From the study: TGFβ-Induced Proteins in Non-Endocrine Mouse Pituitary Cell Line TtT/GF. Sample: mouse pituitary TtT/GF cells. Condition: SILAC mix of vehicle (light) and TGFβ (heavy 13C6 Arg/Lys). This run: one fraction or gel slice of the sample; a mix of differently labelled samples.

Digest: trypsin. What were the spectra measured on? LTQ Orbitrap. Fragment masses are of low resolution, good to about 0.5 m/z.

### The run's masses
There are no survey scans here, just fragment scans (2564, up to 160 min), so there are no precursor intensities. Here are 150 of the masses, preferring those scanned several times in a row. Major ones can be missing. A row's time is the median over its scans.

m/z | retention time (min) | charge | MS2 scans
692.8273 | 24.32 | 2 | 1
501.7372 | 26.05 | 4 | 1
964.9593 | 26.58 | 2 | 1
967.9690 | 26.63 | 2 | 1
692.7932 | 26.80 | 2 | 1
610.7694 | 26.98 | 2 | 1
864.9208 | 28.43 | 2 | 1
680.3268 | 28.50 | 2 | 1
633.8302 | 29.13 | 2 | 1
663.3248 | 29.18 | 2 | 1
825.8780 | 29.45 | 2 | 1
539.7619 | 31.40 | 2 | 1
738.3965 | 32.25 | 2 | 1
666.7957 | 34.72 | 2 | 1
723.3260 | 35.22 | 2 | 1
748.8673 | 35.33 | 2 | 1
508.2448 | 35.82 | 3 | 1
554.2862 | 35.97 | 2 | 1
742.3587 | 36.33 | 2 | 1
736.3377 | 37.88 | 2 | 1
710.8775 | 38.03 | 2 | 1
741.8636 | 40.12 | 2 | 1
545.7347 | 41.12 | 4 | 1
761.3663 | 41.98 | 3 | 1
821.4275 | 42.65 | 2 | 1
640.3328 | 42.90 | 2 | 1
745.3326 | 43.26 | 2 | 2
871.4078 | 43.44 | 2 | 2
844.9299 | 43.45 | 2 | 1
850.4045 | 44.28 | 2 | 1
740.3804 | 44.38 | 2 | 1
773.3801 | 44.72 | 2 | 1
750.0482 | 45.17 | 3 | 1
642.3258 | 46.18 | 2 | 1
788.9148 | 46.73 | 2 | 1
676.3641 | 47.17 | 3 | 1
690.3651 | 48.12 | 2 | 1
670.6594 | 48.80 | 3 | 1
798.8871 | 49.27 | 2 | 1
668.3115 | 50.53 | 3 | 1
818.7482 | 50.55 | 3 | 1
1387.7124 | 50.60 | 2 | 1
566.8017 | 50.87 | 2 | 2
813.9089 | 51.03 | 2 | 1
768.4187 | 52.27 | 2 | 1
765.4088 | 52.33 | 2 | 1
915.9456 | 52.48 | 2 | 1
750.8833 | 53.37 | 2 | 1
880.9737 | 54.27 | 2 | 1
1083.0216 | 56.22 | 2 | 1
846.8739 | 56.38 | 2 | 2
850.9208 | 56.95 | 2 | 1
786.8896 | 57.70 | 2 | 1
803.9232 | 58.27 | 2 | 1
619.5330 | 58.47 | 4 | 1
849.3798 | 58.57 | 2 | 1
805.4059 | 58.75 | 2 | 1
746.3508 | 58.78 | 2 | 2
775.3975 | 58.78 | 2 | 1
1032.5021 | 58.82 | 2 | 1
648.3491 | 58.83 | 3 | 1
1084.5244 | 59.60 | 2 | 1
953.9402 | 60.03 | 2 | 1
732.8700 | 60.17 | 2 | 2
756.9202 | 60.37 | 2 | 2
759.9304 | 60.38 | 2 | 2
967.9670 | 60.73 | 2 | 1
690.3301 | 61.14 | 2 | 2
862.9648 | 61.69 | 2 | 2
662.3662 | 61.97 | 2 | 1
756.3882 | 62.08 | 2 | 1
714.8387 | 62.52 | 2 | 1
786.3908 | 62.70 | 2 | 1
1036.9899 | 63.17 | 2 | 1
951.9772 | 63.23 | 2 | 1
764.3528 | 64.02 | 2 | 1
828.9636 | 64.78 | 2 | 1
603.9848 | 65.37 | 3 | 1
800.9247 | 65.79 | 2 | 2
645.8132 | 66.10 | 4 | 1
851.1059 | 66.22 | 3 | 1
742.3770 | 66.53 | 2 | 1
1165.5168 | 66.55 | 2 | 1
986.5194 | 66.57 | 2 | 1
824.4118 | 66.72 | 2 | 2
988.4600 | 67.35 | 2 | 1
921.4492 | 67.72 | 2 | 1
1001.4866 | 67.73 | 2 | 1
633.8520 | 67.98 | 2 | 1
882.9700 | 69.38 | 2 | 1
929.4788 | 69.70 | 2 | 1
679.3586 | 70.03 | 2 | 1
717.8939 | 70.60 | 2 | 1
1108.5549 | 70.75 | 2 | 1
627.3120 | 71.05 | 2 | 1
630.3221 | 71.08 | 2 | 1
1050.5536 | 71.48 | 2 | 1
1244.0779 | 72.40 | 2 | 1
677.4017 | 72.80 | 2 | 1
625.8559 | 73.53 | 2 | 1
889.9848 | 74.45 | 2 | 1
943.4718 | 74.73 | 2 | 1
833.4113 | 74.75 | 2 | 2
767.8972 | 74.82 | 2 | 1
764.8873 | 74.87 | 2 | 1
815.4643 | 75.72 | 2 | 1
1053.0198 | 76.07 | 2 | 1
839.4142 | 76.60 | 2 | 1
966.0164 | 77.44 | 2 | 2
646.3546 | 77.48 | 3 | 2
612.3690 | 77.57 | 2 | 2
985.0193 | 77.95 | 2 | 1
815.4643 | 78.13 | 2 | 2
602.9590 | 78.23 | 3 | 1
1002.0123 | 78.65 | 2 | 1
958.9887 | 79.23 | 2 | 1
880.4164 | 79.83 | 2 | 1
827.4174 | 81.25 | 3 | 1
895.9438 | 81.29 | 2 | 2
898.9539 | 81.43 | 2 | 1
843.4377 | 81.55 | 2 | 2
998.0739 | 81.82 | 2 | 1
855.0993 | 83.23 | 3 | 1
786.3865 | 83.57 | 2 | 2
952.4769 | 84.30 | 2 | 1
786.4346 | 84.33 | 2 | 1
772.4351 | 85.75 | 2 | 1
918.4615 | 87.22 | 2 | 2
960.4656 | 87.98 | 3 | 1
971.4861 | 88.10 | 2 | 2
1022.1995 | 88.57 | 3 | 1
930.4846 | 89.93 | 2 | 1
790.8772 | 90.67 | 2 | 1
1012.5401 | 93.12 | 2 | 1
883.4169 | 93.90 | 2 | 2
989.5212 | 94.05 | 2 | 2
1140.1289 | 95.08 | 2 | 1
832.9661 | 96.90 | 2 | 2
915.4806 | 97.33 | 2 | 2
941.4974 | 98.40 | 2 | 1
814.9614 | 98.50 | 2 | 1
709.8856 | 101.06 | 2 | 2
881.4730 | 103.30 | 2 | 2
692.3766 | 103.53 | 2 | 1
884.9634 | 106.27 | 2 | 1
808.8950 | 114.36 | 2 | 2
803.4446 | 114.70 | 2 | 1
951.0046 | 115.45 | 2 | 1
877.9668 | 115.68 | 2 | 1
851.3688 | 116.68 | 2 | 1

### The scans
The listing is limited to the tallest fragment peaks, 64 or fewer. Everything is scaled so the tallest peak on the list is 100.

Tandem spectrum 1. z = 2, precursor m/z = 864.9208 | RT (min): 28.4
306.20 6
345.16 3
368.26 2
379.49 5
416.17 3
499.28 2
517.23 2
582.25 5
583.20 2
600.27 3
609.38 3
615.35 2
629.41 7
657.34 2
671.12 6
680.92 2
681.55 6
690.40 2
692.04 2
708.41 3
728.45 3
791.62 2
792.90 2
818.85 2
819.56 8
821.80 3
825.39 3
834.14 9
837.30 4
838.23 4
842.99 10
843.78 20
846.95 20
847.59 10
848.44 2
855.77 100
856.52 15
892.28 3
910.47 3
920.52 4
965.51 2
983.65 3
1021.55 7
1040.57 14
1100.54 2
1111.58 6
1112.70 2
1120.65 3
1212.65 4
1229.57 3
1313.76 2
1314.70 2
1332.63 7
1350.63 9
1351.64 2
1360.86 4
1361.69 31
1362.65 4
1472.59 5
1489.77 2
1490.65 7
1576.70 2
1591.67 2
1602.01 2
Best candidate: HTEPNETTPLTEPEK[Label:13C(6)]
Estimated probability: 99%
Alternative assignments: none close
Source protein: a variant or close relative of Neural cell adhesion molecule 1 (Ncam1, P13595)
Peak assignments:
368.26  b3
609.38  y5
681.55  y12++
690.40  b6-H2O
708.41  b6
819.56  y7
855.77  precursor-H2O++
892.28  b8-H2O
910.47  b8
920.52  y8
1021.55  y9
1120.65  b10
1332.63  b12-H2O
1350.63  b12
1351.64  b12 iso1
1361.69  y12
1362.65  y12 iso1
1472.59  y13-H2O
1490.65  y13
1576.70  b14
1591.67  y14

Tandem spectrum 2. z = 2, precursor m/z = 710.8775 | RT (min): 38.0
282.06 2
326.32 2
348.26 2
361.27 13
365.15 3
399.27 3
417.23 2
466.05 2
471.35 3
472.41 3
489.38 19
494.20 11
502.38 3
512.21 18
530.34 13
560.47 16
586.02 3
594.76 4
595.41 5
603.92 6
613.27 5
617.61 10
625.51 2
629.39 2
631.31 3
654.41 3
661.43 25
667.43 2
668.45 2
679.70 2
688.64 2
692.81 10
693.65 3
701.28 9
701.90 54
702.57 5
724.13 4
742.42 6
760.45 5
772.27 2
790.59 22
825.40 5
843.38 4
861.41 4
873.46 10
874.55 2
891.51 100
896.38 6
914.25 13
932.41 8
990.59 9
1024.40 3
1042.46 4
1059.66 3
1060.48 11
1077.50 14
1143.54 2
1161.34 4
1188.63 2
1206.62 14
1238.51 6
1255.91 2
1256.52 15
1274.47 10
Best candidate: ITESVTETAQTIK
Estimated probability: 99%
Alternative assignments: none close
Source protein: Synapse-associated protein 1 (Syap1, Q9D5V6)
Peak assignments:
326.32  b3-H2O
361.27  y3
471.35  y4-H2O
472.41  y4-NH3
489.38  y4
502.38  a5
512.21  b5-H2O
530.34  b5
560.47  y5
603.92  y11++
613.27  b6-H2O
631.31  b6
654.41  y12++
661.43  y6
701.90  precursor-H2O++
742.42  b7-H2O
760.45  b7
790.59  y7
843.38  b8-H2O
861.41  b8
873.46  y8-H2O
891.51  y8
932.41  b9
990.59  y9
1042.46  b10-H2O
1059.66  y10-H2O
1060.48  b10
1077.50  y10
1143.54  b11-H2O
1188.63  y11-H2O
1206.62  y11
1256.52  b12-H2O
1274.47  b12

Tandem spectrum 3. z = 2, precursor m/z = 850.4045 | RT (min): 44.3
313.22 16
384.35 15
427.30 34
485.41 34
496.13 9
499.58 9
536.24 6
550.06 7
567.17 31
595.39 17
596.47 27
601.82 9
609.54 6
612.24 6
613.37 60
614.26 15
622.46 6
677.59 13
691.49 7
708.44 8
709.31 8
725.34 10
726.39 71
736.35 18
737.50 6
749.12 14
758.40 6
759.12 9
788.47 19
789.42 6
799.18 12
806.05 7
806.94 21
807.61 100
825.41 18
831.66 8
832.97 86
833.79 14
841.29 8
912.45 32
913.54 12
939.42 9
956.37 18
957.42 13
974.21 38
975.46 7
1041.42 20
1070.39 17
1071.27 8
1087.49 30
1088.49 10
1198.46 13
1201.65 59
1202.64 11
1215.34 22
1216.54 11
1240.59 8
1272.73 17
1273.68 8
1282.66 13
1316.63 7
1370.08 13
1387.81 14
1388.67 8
Best candidate: ALNEAC[Carbamidomethyl]ESVIQTAC[Carbamidomethyl]K[Label:13C(6)]
Estimated probability: 99%
Alternative assignments: none close
Source protein: Golgi apparatus protein 1 (Glg1, Q61543)
Peak assignments:
313.22  y2
384.35  y3
485.41  y4
595.39  y5-H2O
613.37  y5
614.26  y5 iso1
708.44  y6-H2O
709.31  y6-NH3
726.39  y6
758.40  y13++
788.47  b7
789.42  b7 iso1
806.05  y14-H2O++
825.41  y7
841.29  precursor-H2O++
912.45  y8
913.54  y8 iso1
956.37  b9-H2O
974.21  b9
1041.42  y9
1070.39  b10-NH3
1071.27  b10-NH3 iso1
1087.49  b10
1088.49  b10 iso1
1198.46  b11-NH3
1201.65  y10
1202.64  y10 iso1
1272.73  y11
1273.68  y11 iso1
1316.63  b12
1387.81  b13
1388.67  b13 iso1

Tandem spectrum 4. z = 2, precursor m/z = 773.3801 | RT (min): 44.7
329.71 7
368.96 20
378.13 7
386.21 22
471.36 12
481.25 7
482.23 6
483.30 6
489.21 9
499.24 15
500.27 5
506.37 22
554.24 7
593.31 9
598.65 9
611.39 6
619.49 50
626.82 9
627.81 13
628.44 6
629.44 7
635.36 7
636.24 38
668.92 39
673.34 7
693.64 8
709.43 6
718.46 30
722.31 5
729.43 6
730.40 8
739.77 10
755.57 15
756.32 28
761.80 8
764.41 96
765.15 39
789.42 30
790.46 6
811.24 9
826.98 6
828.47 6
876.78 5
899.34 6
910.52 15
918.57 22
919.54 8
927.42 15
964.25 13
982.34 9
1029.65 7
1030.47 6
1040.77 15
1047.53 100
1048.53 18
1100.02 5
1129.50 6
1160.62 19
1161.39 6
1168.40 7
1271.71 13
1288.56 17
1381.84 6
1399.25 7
Best candidate: C[Carbamidomethyl]PQIEEAVIQSGSK
Estimated probability: 99%
Alternative assignments: none close
Source protein: Guanine nucleotide-binding protein-like 3 (Gnl3, Q8CI11)
Peak assignments:
368.96  b3-NH3
378.13  y4
386.21  b3
471.36  a4
481.25  b4-H2O
489.21  y5-NH3
499.24  b4
500.27  b4 iso1
506.37  y5
611.39  b5-NH3
619.49  y6
628.44  b5
693.64  y13++
718.46  y7
729.43  a6
764.41  precursor-H2O++
789.42  y8
790.46  y8 iso1
811.24  b7-NH3
828.47  b7
899.34  a8
910.52  b8-NH3
918.57  y9
919.54  y9 iso1
927.42  b8
1029.65  y10-H2O
1047.53  y10
1048.53  y10 iso1
1160.62  y11
1168.40  b10
1271.71  y12-NH3
1288.56  y12
1381.84  b13-H2O

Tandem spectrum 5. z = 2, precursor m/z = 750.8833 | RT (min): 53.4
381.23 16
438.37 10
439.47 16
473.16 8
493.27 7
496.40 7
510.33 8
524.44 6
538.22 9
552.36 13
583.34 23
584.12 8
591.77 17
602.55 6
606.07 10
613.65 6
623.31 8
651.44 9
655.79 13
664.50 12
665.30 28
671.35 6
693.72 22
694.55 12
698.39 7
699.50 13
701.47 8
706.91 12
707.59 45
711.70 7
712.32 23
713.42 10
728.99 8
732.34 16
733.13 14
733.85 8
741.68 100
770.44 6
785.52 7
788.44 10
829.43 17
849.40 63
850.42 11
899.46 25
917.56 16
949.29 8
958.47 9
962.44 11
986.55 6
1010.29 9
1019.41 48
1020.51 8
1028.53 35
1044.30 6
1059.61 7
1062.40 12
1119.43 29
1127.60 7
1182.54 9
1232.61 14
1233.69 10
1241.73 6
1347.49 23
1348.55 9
Best candidate: TASNVEEAFINTAK[Label:13C(6)]
Estimated probability: 99%
Alternative assignments: none close
Source protein: Ras-related protein Rab-2A (Rab2a, P53994)
Peak assignments:
439.47  y4
473.16  b5
552.36  y5
699.50  y6
741.68  precursor-H2O++
770.44  y7
785.52  b8-NH3
899.46  y8
949.29  b9
1028.53  y9
1062.40  b10
1127.60  y10
1241.73  y11

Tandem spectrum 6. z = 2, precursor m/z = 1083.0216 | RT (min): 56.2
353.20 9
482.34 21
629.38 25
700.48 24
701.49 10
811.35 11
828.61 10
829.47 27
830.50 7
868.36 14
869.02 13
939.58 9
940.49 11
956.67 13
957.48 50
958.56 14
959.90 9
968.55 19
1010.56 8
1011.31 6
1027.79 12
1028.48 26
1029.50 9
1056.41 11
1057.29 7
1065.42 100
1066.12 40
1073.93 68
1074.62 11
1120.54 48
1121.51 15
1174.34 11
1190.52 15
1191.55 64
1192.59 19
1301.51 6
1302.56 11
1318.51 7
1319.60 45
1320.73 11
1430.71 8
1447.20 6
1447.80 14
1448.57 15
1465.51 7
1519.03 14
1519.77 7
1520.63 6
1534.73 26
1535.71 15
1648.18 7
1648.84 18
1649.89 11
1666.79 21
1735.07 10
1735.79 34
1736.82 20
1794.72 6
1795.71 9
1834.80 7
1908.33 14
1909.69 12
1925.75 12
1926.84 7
Best candidate: QTTVSNSQQAYQEAFEISK[Label:13C(6)]
Estimated probability: 99%
Alternative assignments: none close
Source protein: 14-3-3 protein beta/alpha (Ywhab, Q9CQV8)
Peak assignments:
353.20  y3
482.34  y4
629.38  y5
700.48  y6
701.49  y6 iso1
811.35  y7-H2O
829.47  y7
830.50  y7 iso1
868.36  y15++
940.49  y8-NH3
957.48  y8
958.56  y8 iso1
968.55  y17++
1028.48  b10-NH3
1029.50  b10-NH3 iso1
1073.93  precursor-H2O++
1120.54  y9
1121.51  y9 iso1
1190.52  b11-H2O
1191.55  y10
1192.59  y10 iso1
1301.51  y11-H2O
1302.56  y11-NH3
1318.51  b12-H2O
1319.60  y11
1320.73  y11 iso1
1430.71  y12-NH3
1447.80  y12
1448.57  b13-NH3
1465.51  b13
1519.77  b14-NH3
1520.63  b14-NH3 iso1
1534.73  y13
1535.71  y13 iso1
1648.84  y14
1649.89  y14 iso1
1666.79  b15-NH3
1735.79  y15
1736.82  y15 iso1
1794.72  b16-H2O
1795.71  b16-NH3
1834.80  y16
1925.75  b17
1926.84  b17 iso1

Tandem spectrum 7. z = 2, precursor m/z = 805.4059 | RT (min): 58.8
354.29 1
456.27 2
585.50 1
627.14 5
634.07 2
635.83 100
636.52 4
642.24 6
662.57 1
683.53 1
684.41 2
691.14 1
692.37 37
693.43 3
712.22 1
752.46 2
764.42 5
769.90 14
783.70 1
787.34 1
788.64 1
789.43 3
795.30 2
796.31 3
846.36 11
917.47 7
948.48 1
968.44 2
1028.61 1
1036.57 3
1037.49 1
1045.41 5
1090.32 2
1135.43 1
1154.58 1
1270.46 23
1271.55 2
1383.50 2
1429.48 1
Best candidate: LLLPQQAGFGEC[Carbamidomethyl]DR[Label:13C(6)]
Estimated probability: 99%
Alternative assignments: none close
Source protein: Endonuclease domain-containing 1 protein (Endod1, Q8C522)
Peak assignments:
635.83  y11++
642.24  y5
692.37  y12++
764.42  b7
789.43  y6
796.31  precursor-H2O++
846.36  y7
917.47  y8
1045.41  y9
1270.46  y11
1271.55  y11 iso1

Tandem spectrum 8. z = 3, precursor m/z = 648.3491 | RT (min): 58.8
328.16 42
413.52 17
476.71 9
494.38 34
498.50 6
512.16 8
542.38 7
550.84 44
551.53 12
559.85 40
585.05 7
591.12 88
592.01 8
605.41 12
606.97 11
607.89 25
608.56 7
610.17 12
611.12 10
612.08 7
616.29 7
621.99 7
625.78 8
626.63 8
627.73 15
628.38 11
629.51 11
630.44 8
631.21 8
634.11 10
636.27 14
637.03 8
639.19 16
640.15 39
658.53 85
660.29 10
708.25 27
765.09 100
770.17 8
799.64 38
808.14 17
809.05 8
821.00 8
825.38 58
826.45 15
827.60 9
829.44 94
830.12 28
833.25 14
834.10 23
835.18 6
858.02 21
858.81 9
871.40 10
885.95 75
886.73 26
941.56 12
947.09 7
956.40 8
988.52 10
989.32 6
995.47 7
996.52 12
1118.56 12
Best candidate: ATLENVTNLR[Label:13C(6)]PVGEDFR[Label:13C(6)]
Estimated probability: 99%
Alternative assignments: none close
Source protein: CXXC motif containing zinc binding protein (Czib, Q8BHG2)
Peak assignments:
328.16  y2
494.38  y8++
512.16  b5-NH3
550.84  y9++
559.85  b10++
591.12  y15+++
607.89  y10++
628.38  b6
629.51  y5
658.53  y11++
708.25  y12++
765.09  y13++
799.64  b15-H2O++
825.38  y7
826.45  y7 iso1
829.44  y14++
885.95  y15++
956.40  b9
1118.56  b10

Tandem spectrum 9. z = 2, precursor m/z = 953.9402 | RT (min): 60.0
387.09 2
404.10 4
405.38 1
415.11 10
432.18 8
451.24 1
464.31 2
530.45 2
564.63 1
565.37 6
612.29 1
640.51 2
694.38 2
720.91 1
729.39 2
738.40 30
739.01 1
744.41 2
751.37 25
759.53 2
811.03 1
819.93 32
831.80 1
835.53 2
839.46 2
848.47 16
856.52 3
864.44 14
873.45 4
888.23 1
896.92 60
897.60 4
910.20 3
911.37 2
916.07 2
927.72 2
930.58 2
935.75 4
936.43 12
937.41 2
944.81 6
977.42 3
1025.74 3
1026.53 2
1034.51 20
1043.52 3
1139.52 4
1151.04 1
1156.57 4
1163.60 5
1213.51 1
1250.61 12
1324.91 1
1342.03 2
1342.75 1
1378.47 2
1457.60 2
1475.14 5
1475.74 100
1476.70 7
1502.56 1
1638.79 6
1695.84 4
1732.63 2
Best candidate: NPGYPQSEGLLGEC[Carbamidomethyl]MVR
Estimated probability: 99%
Alternative assignments: none close
Source protein: Endophilin-A2 (Sh3gl1, Q62419)
Peak assignments:
404.10  a4
415.11  b4-NH3
432.18  b4
565.37  y4
694.38  y5
738.40  y13++
744.41  b7
751.37  y6
819.93  y14++
848.47  y15++
856.52  b8-NH3
864.44  y7
873.45  b8
896.92  y16++
977.42  y8
1034.51  y9
1043.52  b10
1139.52  b11-NH3
1156.57  b11
1163.60  y10
1250.61  y11
1457.60  y13-H2O
1475.74  y13
1476.70  y13 iso1
1638.79  y14
1695.84  y15

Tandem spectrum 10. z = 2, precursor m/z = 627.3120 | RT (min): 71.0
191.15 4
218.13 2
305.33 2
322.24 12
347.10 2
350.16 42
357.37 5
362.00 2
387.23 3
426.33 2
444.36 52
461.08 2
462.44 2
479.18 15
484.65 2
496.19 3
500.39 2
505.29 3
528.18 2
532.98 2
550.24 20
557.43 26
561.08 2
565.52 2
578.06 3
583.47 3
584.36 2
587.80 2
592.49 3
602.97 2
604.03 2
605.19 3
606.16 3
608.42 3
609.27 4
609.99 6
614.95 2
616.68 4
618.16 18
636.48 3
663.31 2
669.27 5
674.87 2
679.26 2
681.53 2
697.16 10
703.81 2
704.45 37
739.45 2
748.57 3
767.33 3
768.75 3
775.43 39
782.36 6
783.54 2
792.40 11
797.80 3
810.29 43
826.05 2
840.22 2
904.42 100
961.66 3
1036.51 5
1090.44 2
Best candidate: YWEAFLPEAK
Estimated probability: 99%
Alternative assignments: none close
Source protein: Sorting nexin-2 (Snx2, Q9CWK8) (or a close relative)
Peak assignments:
218.13  y2
322.24  a2
347.10  y3
350.16  b2
426.33  y4-H2O
444.36  y4
479.18  b3
550.24  b4
557.43  y5
618.16  precursor-H2O++
669.27  a5
679.26  b5-H2O
697.16  b5
704.45  y6
775.43  y7
782.36  a6
792.40  b6-H2O
810.29  b6
904.42  y8
1036.51  b8

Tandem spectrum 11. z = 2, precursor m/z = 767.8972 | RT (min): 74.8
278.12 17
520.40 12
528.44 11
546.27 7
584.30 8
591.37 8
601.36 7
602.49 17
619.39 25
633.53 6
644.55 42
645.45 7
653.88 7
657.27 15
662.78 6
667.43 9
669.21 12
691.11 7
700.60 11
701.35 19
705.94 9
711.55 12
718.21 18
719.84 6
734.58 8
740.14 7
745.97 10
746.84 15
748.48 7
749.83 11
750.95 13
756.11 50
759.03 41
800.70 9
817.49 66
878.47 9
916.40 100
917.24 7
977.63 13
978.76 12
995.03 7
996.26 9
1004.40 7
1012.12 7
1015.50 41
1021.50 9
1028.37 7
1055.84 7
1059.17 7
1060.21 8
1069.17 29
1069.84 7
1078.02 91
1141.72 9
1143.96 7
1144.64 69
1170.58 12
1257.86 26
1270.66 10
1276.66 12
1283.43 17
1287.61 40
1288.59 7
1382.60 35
Best candidate: YNIEVVC[Carbamidomethyl]EYIVK[Label:13C(6)]
Estimated probability: 99%
Alternative assignments: none close
Source protein: Eukaryotic translation initiation factor 2 subunit 3, X-linked (Eif2s3x, Q9Z0N1) (or a close relative)
Peak assignments:
278.12  b2
520.40  b4
528.44  y4
591.37  a5
601.36  b5-H2O
619.39  b5
657.27  y5
701.35  b6-NH3
718.21  b6
759.03  precursor-H2O++
817.49  y6
878.47  b7
916.40  y7
917.24  y7 iso1
1015.50  y8
1144.64  y9
1170.58  b9
1257.86  y10
1283.43  b10
1382.60  b11

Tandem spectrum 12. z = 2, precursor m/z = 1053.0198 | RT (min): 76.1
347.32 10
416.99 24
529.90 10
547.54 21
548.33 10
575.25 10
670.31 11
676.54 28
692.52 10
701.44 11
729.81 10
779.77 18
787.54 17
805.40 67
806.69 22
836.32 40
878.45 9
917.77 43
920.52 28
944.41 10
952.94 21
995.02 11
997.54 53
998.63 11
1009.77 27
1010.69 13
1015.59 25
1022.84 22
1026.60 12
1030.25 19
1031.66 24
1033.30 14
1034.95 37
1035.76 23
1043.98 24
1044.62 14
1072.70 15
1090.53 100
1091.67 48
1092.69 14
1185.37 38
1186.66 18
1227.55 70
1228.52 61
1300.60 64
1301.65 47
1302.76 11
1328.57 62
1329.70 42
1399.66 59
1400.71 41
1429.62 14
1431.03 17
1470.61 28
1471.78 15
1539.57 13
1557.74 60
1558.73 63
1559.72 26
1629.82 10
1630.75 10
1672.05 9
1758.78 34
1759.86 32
Best candidate: SLAYLSAATHGLDEEAESLK
Estimated probability: 99%
Alternative assignments: none close
Source protein: Coatomer subunit alpha (Copa, Q8CIE6)
Peak assignments:
347.32  y3
548.33  b5
676.54  y6
805.40  y7
836.32  y16++
878.45  b9
917.77  y17++
920.52  y8
952.94  y18++
997.54  b10-H2O
998.63  b10-H2O iso1
1009.77  y19++
1015.59  b10
1043.98  precursor-H2O++
1090.53  y10
1091.67  y10 iso1
1227.55  y11
1228.52  y11 iso1
1300.60  b13
1301.65  b13 iso1
1328.57  y12
1329.70  y12 iso1
1399.66  y13
1400.71  y13 iso1
1429.62  b14
1470.61  y14
1471.78  y14 iso1
1557.74  y15
1558.73  b15
1559.72  b15 iso1
1629.82  b16
1630.75  b16 iso1
1758.78  b17
1759.86  b17 iso1

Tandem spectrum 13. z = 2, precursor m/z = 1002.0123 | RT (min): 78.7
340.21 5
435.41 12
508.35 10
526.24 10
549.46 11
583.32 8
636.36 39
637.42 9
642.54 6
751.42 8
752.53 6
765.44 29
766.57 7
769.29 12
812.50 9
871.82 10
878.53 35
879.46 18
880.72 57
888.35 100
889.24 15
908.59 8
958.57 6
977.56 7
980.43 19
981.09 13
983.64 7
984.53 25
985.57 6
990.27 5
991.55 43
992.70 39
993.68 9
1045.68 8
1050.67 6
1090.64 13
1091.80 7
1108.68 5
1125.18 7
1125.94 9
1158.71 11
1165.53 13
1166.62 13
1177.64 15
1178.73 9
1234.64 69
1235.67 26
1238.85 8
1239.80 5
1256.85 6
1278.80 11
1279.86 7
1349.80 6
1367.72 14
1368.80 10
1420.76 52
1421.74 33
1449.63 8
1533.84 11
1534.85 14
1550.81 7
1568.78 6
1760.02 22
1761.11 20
Best candidate: KDPELWGSVLLESNPYR
Estimated probability: 99%
Alternative assignments: none close
Source protein: Clathrin heavy chain 1 (Cltc, Q68FD5)
Peak assignments:
435.41  y3
549.46  y4
583.32  b5
636.36  y5
637.42  y5 iso1
751.42  b6-H2O
765.44  y6
766.57  y6 iso1
769.29  b6
878.53  y7
879.46  y7 iso1
880.72  y15++
984.53  a9
991.55  y8
1090.64  y9
1091.80  y9 iso1
1108.68  b10-NH3
1177.64  y10
1178.73  y10 iso1
1234.64  y11
1235.67  y11 iso1
1238.85  b11
1239.80  b11 iso1
1349.80  b12-H2O
1367.72  b12
1368.80  b12 iso1
1420.76  y12
1421.74  y12 iso1
1533.84  y13
1550.81  b14-H2O
1568.78  b14
1760.02  y15
1761.11  y15 iso1

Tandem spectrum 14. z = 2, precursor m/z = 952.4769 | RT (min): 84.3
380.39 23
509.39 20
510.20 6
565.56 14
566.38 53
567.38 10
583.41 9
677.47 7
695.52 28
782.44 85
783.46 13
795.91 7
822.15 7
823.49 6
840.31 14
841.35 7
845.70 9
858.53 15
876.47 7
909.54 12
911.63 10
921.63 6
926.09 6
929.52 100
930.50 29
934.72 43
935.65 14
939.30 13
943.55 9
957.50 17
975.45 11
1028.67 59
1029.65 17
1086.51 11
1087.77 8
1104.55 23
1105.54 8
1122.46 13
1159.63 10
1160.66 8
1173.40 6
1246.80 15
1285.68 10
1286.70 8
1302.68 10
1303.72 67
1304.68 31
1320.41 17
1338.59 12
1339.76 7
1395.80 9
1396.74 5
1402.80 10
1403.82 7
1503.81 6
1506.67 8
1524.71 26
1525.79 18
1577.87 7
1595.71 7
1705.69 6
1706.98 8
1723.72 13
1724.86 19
Best candidate: TLVSTVGSMVFSEGEAQR[Label:13C(6)]
Estimated probability: 99%
Alternative assignments: none close
Source protein: Ribosome-binding protein 1 (Rrbp1, Q99PL5)
Peak assignments:
380.39  y3
509.39  y4
510.20  y4 iso1
566.38  y5
567.38  y5 iso1
583.41  b6-H2O
677.47  y6-H2O
695.52  y6
782.44  y7
783.46  y7 iso1
795.91  y15++
845.70  y16++
858.53  b9-H2O
876.47  b9
911.63  y8-H2O
929.52  y8
930.50  y8 iso1
943.55  precursor-H2O++
1028.67  y9
1029.65  y9 iso1
1159.63  y10
1160.66  y10 iso1
1246.80  y11
1285.68  y12-H2O
1303.72  y12
1304.68  y12 iso1
1395.80  b14
1396.74  b14 iso1
1402.80  y13
1403.82  y13 iso1
1503.81  y14
1524.71  b15
1525.79  b15 iso1
1577.87  b16-H2O
1706.98  b17-NH3

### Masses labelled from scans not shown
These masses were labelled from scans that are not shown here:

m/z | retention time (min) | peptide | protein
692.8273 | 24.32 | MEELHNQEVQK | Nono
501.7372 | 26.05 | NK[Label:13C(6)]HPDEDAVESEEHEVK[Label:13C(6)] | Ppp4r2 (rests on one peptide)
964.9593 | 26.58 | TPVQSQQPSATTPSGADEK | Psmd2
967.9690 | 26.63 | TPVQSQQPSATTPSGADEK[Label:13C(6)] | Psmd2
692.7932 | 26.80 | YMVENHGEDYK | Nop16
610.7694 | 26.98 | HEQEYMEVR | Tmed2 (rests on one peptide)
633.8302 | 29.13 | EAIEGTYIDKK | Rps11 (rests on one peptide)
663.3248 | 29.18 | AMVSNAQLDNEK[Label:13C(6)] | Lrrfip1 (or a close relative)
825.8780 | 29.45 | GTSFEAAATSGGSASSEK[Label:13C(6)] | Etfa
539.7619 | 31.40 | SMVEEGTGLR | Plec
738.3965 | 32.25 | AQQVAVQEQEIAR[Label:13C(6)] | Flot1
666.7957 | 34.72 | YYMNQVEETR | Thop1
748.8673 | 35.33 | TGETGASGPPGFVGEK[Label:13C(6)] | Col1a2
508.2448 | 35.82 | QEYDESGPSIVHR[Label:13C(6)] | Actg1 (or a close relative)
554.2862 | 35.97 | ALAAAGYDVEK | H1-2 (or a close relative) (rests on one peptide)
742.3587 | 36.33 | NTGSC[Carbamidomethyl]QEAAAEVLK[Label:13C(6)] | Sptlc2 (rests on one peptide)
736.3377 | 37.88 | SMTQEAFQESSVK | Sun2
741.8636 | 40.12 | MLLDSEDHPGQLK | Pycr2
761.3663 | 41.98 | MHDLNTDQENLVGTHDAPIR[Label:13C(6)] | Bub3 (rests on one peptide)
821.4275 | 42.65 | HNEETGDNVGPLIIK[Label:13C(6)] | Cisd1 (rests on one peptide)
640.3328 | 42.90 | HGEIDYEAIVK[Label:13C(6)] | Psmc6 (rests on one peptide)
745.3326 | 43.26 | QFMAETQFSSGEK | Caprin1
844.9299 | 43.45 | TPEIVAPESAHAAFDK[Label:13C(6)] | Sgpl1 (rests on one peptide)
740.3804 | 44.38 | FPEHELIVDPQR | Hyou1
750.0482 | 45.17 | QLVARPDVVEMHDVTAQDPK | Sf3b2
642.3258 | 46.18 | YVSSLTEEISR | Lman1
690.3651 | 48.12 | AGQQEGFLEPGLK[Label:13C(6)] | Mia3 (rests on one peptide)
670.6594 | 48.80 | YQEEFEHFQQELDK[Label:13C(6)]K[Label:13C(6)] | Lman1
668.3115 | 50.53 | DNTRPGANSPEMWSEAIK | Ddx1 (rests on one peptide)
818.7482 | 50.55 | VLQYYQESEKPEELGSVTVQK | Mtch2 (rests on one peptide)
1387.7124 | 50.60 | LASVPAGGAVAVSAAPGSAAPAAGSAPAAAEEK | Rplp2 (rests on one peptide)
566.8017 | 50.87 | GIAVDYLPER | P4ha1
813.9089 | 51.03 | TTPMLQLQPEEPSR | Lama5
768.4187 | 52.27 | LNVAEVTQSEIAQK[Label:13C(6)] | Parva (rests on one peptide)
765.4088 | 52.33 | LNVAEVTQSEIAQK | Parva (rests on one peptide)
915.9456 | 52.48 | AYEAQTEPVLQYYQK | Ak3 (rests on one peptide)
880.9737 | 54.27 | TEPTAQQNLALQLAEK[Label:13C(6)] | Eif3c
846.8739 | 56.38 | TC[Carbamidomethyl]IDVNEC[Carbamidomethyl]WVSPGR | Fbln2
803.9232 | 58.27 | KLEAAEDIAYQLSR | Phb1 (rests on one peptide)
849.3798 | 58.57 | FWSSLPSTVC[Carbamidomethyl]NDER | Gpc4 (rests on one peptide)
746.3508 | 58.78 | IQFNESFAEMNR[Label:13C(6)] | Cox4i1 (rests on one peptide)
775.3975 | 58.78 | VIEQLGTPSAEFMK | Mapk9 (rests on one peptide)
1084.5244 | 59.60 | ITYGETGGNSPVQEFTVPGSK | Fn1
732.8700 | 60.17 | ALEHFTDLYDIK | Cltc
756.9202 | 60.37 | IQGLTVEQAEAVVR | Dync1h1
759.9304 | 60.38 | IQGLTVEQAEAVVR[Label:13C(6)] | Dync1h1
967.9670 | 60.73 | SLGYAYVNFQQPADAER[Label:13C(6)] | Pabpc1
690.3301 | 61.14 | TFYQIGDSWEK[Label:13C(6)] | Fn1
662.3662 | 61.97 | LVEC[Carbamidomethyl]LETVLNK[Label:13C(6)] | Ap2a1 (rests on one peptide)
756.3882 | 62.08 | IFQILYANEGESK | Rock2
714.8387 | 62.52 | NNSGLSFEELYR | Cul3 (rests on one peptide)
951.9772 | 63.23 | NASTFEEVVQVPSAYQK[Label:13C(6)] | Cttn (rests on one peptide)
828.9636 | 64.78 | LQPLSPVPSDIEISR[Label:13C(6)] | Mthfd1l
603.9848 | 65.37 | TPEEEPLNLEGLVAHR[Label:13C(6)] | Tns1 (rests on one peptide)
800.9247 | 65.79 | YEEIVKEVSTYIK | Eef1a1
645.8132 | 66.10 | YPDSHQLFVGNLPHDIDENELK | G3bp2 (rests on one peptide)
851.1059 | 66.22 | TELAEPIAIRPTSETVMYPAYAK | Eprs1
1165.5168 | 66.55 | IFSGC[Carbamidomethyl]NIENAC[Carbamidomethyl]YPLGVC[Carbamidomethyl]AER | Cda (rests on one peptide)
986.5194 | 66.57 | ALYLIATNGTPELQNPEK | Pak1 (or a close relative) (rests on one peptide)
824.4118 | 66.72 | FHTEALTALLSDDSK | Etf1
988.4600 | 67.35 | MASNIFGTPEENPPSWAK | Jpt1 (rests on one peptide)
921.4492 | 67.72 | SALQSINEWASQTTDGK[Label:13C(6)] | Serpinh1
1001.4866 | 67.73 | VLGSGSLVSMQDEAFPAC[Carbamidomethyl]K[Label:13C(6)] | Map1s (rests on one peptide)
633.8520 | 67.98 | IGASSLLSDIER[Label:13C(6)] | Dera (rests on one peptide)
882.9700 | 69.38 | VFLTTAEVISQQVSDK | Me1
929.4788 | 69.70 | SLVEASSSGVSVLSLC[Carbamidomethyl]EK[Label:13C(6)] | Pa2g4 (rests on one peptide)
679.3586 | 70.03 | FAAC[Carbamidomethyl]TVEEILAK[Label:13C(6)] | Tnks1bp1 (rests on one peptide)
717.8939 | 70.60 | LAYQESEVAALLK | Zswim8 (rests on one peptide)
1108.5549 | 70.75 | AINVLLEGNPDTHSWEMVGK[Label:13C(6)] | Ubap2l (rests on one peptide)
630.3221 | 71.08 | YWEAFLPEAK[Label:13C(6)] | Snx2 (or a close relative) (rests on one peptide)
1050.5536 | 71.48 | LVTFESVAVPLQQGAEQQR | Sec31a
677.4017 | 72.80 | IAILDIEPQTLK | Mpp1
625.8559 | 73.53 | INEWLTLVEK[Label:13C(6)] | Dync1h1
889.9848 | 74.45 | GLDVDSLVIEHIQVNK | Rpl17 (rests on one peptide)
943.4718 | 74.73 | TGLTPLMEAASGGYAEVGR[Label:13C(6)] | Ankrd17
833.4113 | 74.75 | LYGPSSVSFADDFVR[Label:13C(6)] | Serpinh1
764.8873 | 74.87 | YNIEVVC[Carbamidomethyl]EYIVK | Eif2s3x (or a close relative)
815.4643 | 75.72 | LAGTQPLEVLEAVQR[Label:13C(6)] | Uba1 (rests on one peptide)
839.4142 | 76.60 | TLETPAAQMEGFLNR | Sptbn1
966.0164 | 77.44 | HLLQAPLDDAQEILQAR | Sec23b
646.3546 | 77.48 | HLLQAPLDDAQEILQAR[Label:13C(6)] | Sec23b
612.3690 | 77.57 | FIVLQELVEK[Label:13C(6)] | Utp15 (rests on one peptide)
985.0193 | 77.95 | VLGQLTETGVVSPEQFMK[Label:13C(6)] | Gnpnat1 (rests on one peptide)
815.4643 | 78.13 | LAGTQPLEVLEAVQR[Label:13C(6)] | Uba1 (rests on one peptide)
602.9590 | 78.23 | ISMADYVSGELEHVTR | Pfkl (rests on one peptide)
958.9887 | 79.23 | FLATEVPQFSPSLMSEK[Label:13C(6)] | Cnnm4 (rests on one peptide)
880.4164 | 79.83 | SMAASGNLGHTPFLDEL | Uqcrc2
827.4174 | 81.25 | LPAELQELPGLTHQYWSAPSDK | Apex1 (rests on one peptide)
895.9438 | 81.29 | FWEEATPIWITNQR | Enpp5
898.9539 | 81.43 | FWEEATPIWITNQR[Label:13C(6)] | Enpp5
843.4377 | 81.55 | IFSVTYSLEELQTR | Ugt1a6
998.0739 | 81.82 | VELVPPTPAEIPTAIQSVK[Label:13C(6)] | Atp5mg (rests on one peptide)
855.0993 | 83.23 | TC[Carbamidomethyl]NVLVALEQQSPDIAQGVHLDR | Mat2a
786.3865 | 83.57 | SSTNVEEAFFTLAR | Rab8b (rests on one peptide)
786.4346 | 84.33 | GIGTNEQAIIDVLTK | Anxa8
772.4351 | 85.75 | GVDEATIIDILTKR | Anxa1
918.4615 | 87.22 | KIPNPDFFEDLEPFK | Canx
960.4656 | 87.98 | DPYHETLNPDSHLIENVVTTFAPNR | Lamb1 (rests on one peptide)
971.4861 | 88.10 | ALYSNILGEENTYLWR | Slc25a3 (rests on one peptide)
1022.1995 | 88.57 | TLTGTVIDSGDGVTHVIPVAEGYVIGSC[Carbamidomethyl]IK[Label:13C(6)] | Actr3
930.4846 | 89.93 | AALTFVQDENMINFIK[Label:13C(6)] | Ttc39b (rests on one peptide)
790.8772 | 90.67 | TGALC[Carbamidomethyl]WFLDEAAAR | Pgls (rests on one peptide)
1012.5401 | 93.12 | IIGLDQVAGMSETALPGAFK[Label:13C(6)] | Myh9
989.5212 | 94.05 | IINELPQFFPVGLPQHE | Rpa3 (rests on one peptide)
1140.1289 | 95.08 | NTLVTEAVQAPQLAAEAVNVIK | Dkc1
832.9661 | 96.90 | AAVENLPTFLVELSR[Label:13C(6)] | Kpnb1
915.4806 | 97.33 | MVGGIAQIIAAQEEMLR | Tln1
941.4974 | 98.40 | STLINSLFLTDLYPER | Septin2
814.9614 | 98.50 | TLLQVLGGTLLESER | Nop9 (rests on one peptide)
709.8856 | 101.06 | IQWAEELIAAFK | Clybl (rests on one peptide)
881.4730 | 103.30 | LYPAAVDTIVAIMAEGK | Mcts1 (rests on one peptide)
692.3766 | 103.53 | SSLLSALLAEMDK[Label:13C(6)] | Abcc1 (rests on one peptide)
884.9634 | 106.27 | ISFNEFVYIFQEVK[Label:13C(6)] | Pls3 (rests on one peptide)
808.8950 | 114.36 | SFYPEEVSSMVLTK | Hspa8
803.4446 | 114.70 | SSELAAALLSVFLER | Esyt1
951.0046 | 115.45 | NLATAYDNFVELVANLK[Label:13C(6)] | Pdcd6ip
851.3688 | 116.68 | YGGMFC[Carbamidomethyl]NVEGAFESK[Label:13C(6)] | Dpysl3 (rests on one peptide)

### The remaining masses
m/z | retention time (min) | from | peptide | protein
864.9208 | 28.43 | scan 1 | HTEPNETTPLTEPEK[Label:13C(6)] | a variant or close relative of Ncam1
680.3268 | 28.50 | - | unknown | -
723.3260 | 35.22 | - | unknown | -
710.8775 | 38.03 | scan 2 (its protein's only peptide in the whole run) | ITESVTETAQTIK | Syap1 (rests on one peptide)
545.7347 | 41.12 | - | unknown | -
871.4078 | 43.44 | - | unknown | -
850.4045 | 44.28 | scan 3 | ALNEAC[Carbamidomethyl]ESVIQTAC[Carbamidomethyl]K[Label:13C(6)] | Glg1
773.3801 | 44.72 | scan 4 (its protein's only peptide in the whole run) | C[Carbamidomethyl]PQIEEAVIQSGSK | Gnl3 (rests on one peptide)
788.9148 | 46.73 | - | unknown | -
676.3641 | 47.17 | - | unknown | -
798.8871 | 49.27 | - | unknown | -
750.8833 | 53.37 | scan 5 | TASNVEEAFINTAK[Label:13C(6)] | Rab2a
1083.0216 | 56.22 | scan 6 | QTTVSNSQQAYQEAFEISK[Label:13C(6)] | Ywhab
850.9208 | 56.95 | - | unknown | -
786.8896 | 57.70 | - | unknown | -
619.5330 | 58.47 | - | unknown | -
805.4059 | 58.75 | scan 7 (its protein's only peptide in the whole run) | LLLPQQAGFGEC[Carbamidomethyl]DR[Label:13C(6)] | Endod1 (rests on one peptide)
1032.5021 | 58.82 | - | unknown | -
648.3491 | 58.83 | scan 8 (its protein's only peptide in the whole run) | ATLENVTNLR[Label:13C(6)]PVGEDFR[Label:13C(6)] | Czib (rests on one peptide)
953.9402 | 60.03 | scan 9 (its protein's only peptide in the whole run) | NPGYPQSEGLLGEC[Carbamidomethyl]MVR | Sh3gl1 (rests on one peptide)
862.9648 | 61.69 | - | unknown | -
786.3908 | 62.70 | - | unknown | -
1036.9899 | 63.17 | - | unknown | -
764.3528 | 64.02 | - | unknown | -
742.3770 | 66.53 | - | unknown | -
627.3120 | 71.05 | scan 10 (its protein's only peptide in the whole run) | YWEAFLPEAK | Snx2 (or a close relative) (rests on one peptide)
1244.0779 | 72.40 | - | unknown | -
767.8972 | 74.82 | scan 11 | YNIEVVC[Carbamidomethyl]EYIVK[Label:13C(6)] | Eif2s3x (or a close relative)
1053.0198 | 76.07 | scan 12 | SLAYLSAATHGLDEEAESLK | Copa
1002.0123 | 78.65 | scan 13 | KDPELWGSVLLESNPYR | Cltc
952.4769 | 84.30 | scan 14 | TLVSTVGSMVFSEGEAQR[Label:13C(6)] | Rrbp1
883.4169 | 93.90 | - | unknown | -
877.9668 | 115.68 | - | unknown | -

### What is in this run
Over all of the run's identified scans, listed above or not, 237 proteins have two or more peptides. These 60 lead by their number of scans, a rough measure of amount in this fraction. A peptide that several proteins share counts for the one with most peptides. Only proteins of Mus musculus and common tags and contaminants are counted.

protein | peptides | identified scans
Vimentin (Vim, P20152) | 5 | 113
Actin, cytoplasmic 2 (Actg1, P63260) (or a close relative) | 4 | 56
Alpha-enolase (Eno1, P17182) | 5 | 33
Plectin (Plec, Q9QXS1) | 19 | 29
Talin-1 (Tln1, P26039) | 10 | 24
Myosin-9 (Myh9, Q8VDD5) | 9 | 19
Endoplasmic reticulum chaperone BiP (Hspa5, P20029) | 5 | 19
Fibronectin (Fn1, P11276) | 6 | 18
Heat shock cognate 71 kDa protein (Hspa8, P63017) | 3 | 18
Ribosome-binding protein 1 (Rrbp1, Q99PL5) | 7 | 14
Alpha-actinin-1 (Actn1, Q7TPR4) | 7 | 12
Filamin-B (Flnb, Q80X90) | 7 | 12
Spectrin alpha chain, non-erythrocytic 1 (Sptan1, P16546) | 9 | 11
Bifunctional glutamate/proline--tRNA ligase (Eprs1, Q8CGC7) | 7 | 11
Ras GTPase-activating-like protein IQGAP1 (Iqgap1, Q9JKF1) | 6 | 11
AHNAK nucleoprotein (Ahnak, E9Q616) | 8 | 10
Spectrin beta chain, non-erythrocytic 1 (Sptbn1, Q62261) | 7 | 10
60 kDa heat shock protein, mitochondrial (Hspd1, P63038) | 6 | 10
Clathrin heavy chain 1 (Cltc, Q68FD5) | 3 | 10
Endoplasmin (Hsp90b1, P08113) | 4 | 9
Alpha-actinin-4 (Actn4, P57780) | 5 | 8
Splicing factor, proline- and glutamine-rich (Sfpq, Q8VIJ6) | 5 | 8
Cytoplasmic dynein 1 heavy chain 1 (Dync1h1, Q9JHU4) | 4 | 8
Utrophin (Utrn, E9Q6R7) | 4 | 8
Prelamin-A/C (Lmna, P48678) | 3 | 8
Calnexin (Canx, P35564) | 3 | 8
Serpin H1 (Serpinh1, P19324) | 3 | 8
Collagen alpha-2(I) chain (Col1a2, Q01149) | 3 | 8
Small ribosomal subunit protein uS2 (Rpsa, P14206) | 3 | 8
Cofilin-1 (Cfl1, P18760) | 2 | 8
Leucine-rich PPR motif-containing protein, mitochondrial (Lrpprc, Q6PB66) | 6 | 7
Protein disulfide-isomerase A3 (Pdia3, P27773) | 5 | 7
Filamin-A (Flna, Q8BTM8) | 5 | 7
Collagen alpha-1(XII) chain (Col12a1, Q60847) | 4 | 7
Gelsolin (Gsn, P13020) | 4 | 7
116 kDa U5 small nuclear ribonucleoprotein component (Eftud2, O08810) | 3 | 7
Importin subunit beta-1 (Kpnb1, P70168) | 3 | 7
Annexin A1 (Anxa1, P10107) | 3 | 7
T-complex protein 1 subunit beta (Cct2, P80314) | 2 | 7
Transcription intermediary factor 1-beta (Trim28, Q62318) | 4 | 6
Myoferlin (Myof, Q69ZN7) | 4 | 6
Monofunctional C1-tetrahydrofolate synthase, mitochondrial (Mthfd1l, Q3V3R1) | 4 | 6
Eukaryotic translation initiation factor 4 gamma 1 (Eif4g1, Q6NZJ6) | 4 | 6
U5 small nuclear ribonucleoprotein 200 kDa helicase (Snrnp200, Q6P4T2) | 4 | 6
Sideroflexin-1 (Sfxn1, Q99JR1) | 3 | 6
Prolow-density lipoprotein receptor-related protein 1 (Lrp1, Q91ZX7) | 3 | 6
Nestin (Nes, Q6P5H2) | 3 | 6
Transitional endoplasmic reticulum ATPase (Vcp, Q01853) | 3 | 6
Ribonuclease inhibitor (Rnh1, Q91VI7) | 3 | 6
Tubulin beta-5 chain (Tubb5, P99024) | 3 | 6
Transaldolase (Taldo1, Q93092) | 2 | 6
Myc box-dependent-interacting protein 1 (Bin1, O08539) | 2 | 6
Eukaryotic translation initiation factor 2 subunit 3, X-linked (Eif2s3x, Q9Z0N1) (or a close relative) | 2 | 6
Phosphoglycerate mutase 1 (Pgam1, Q9DBJ1) | 2 | 6
Nucleoprotein TPR (Tpr, F6ZDS4) | 2 | 6
Coatomer subunit alpha (Copa, Q8CIE6) | 2 | 6
Protein transport protein Sec23B (Sec23b, Q9D662) | 2 | 6
Glucose-6-phosphate isomerase (Gpi, P06745) | 2 | 6
Integrin beta-4 (Itgb4, A2A863) | 5 | 5
Kinesin-1 heavy chain (Kif5b, Q61768) | 4 | 5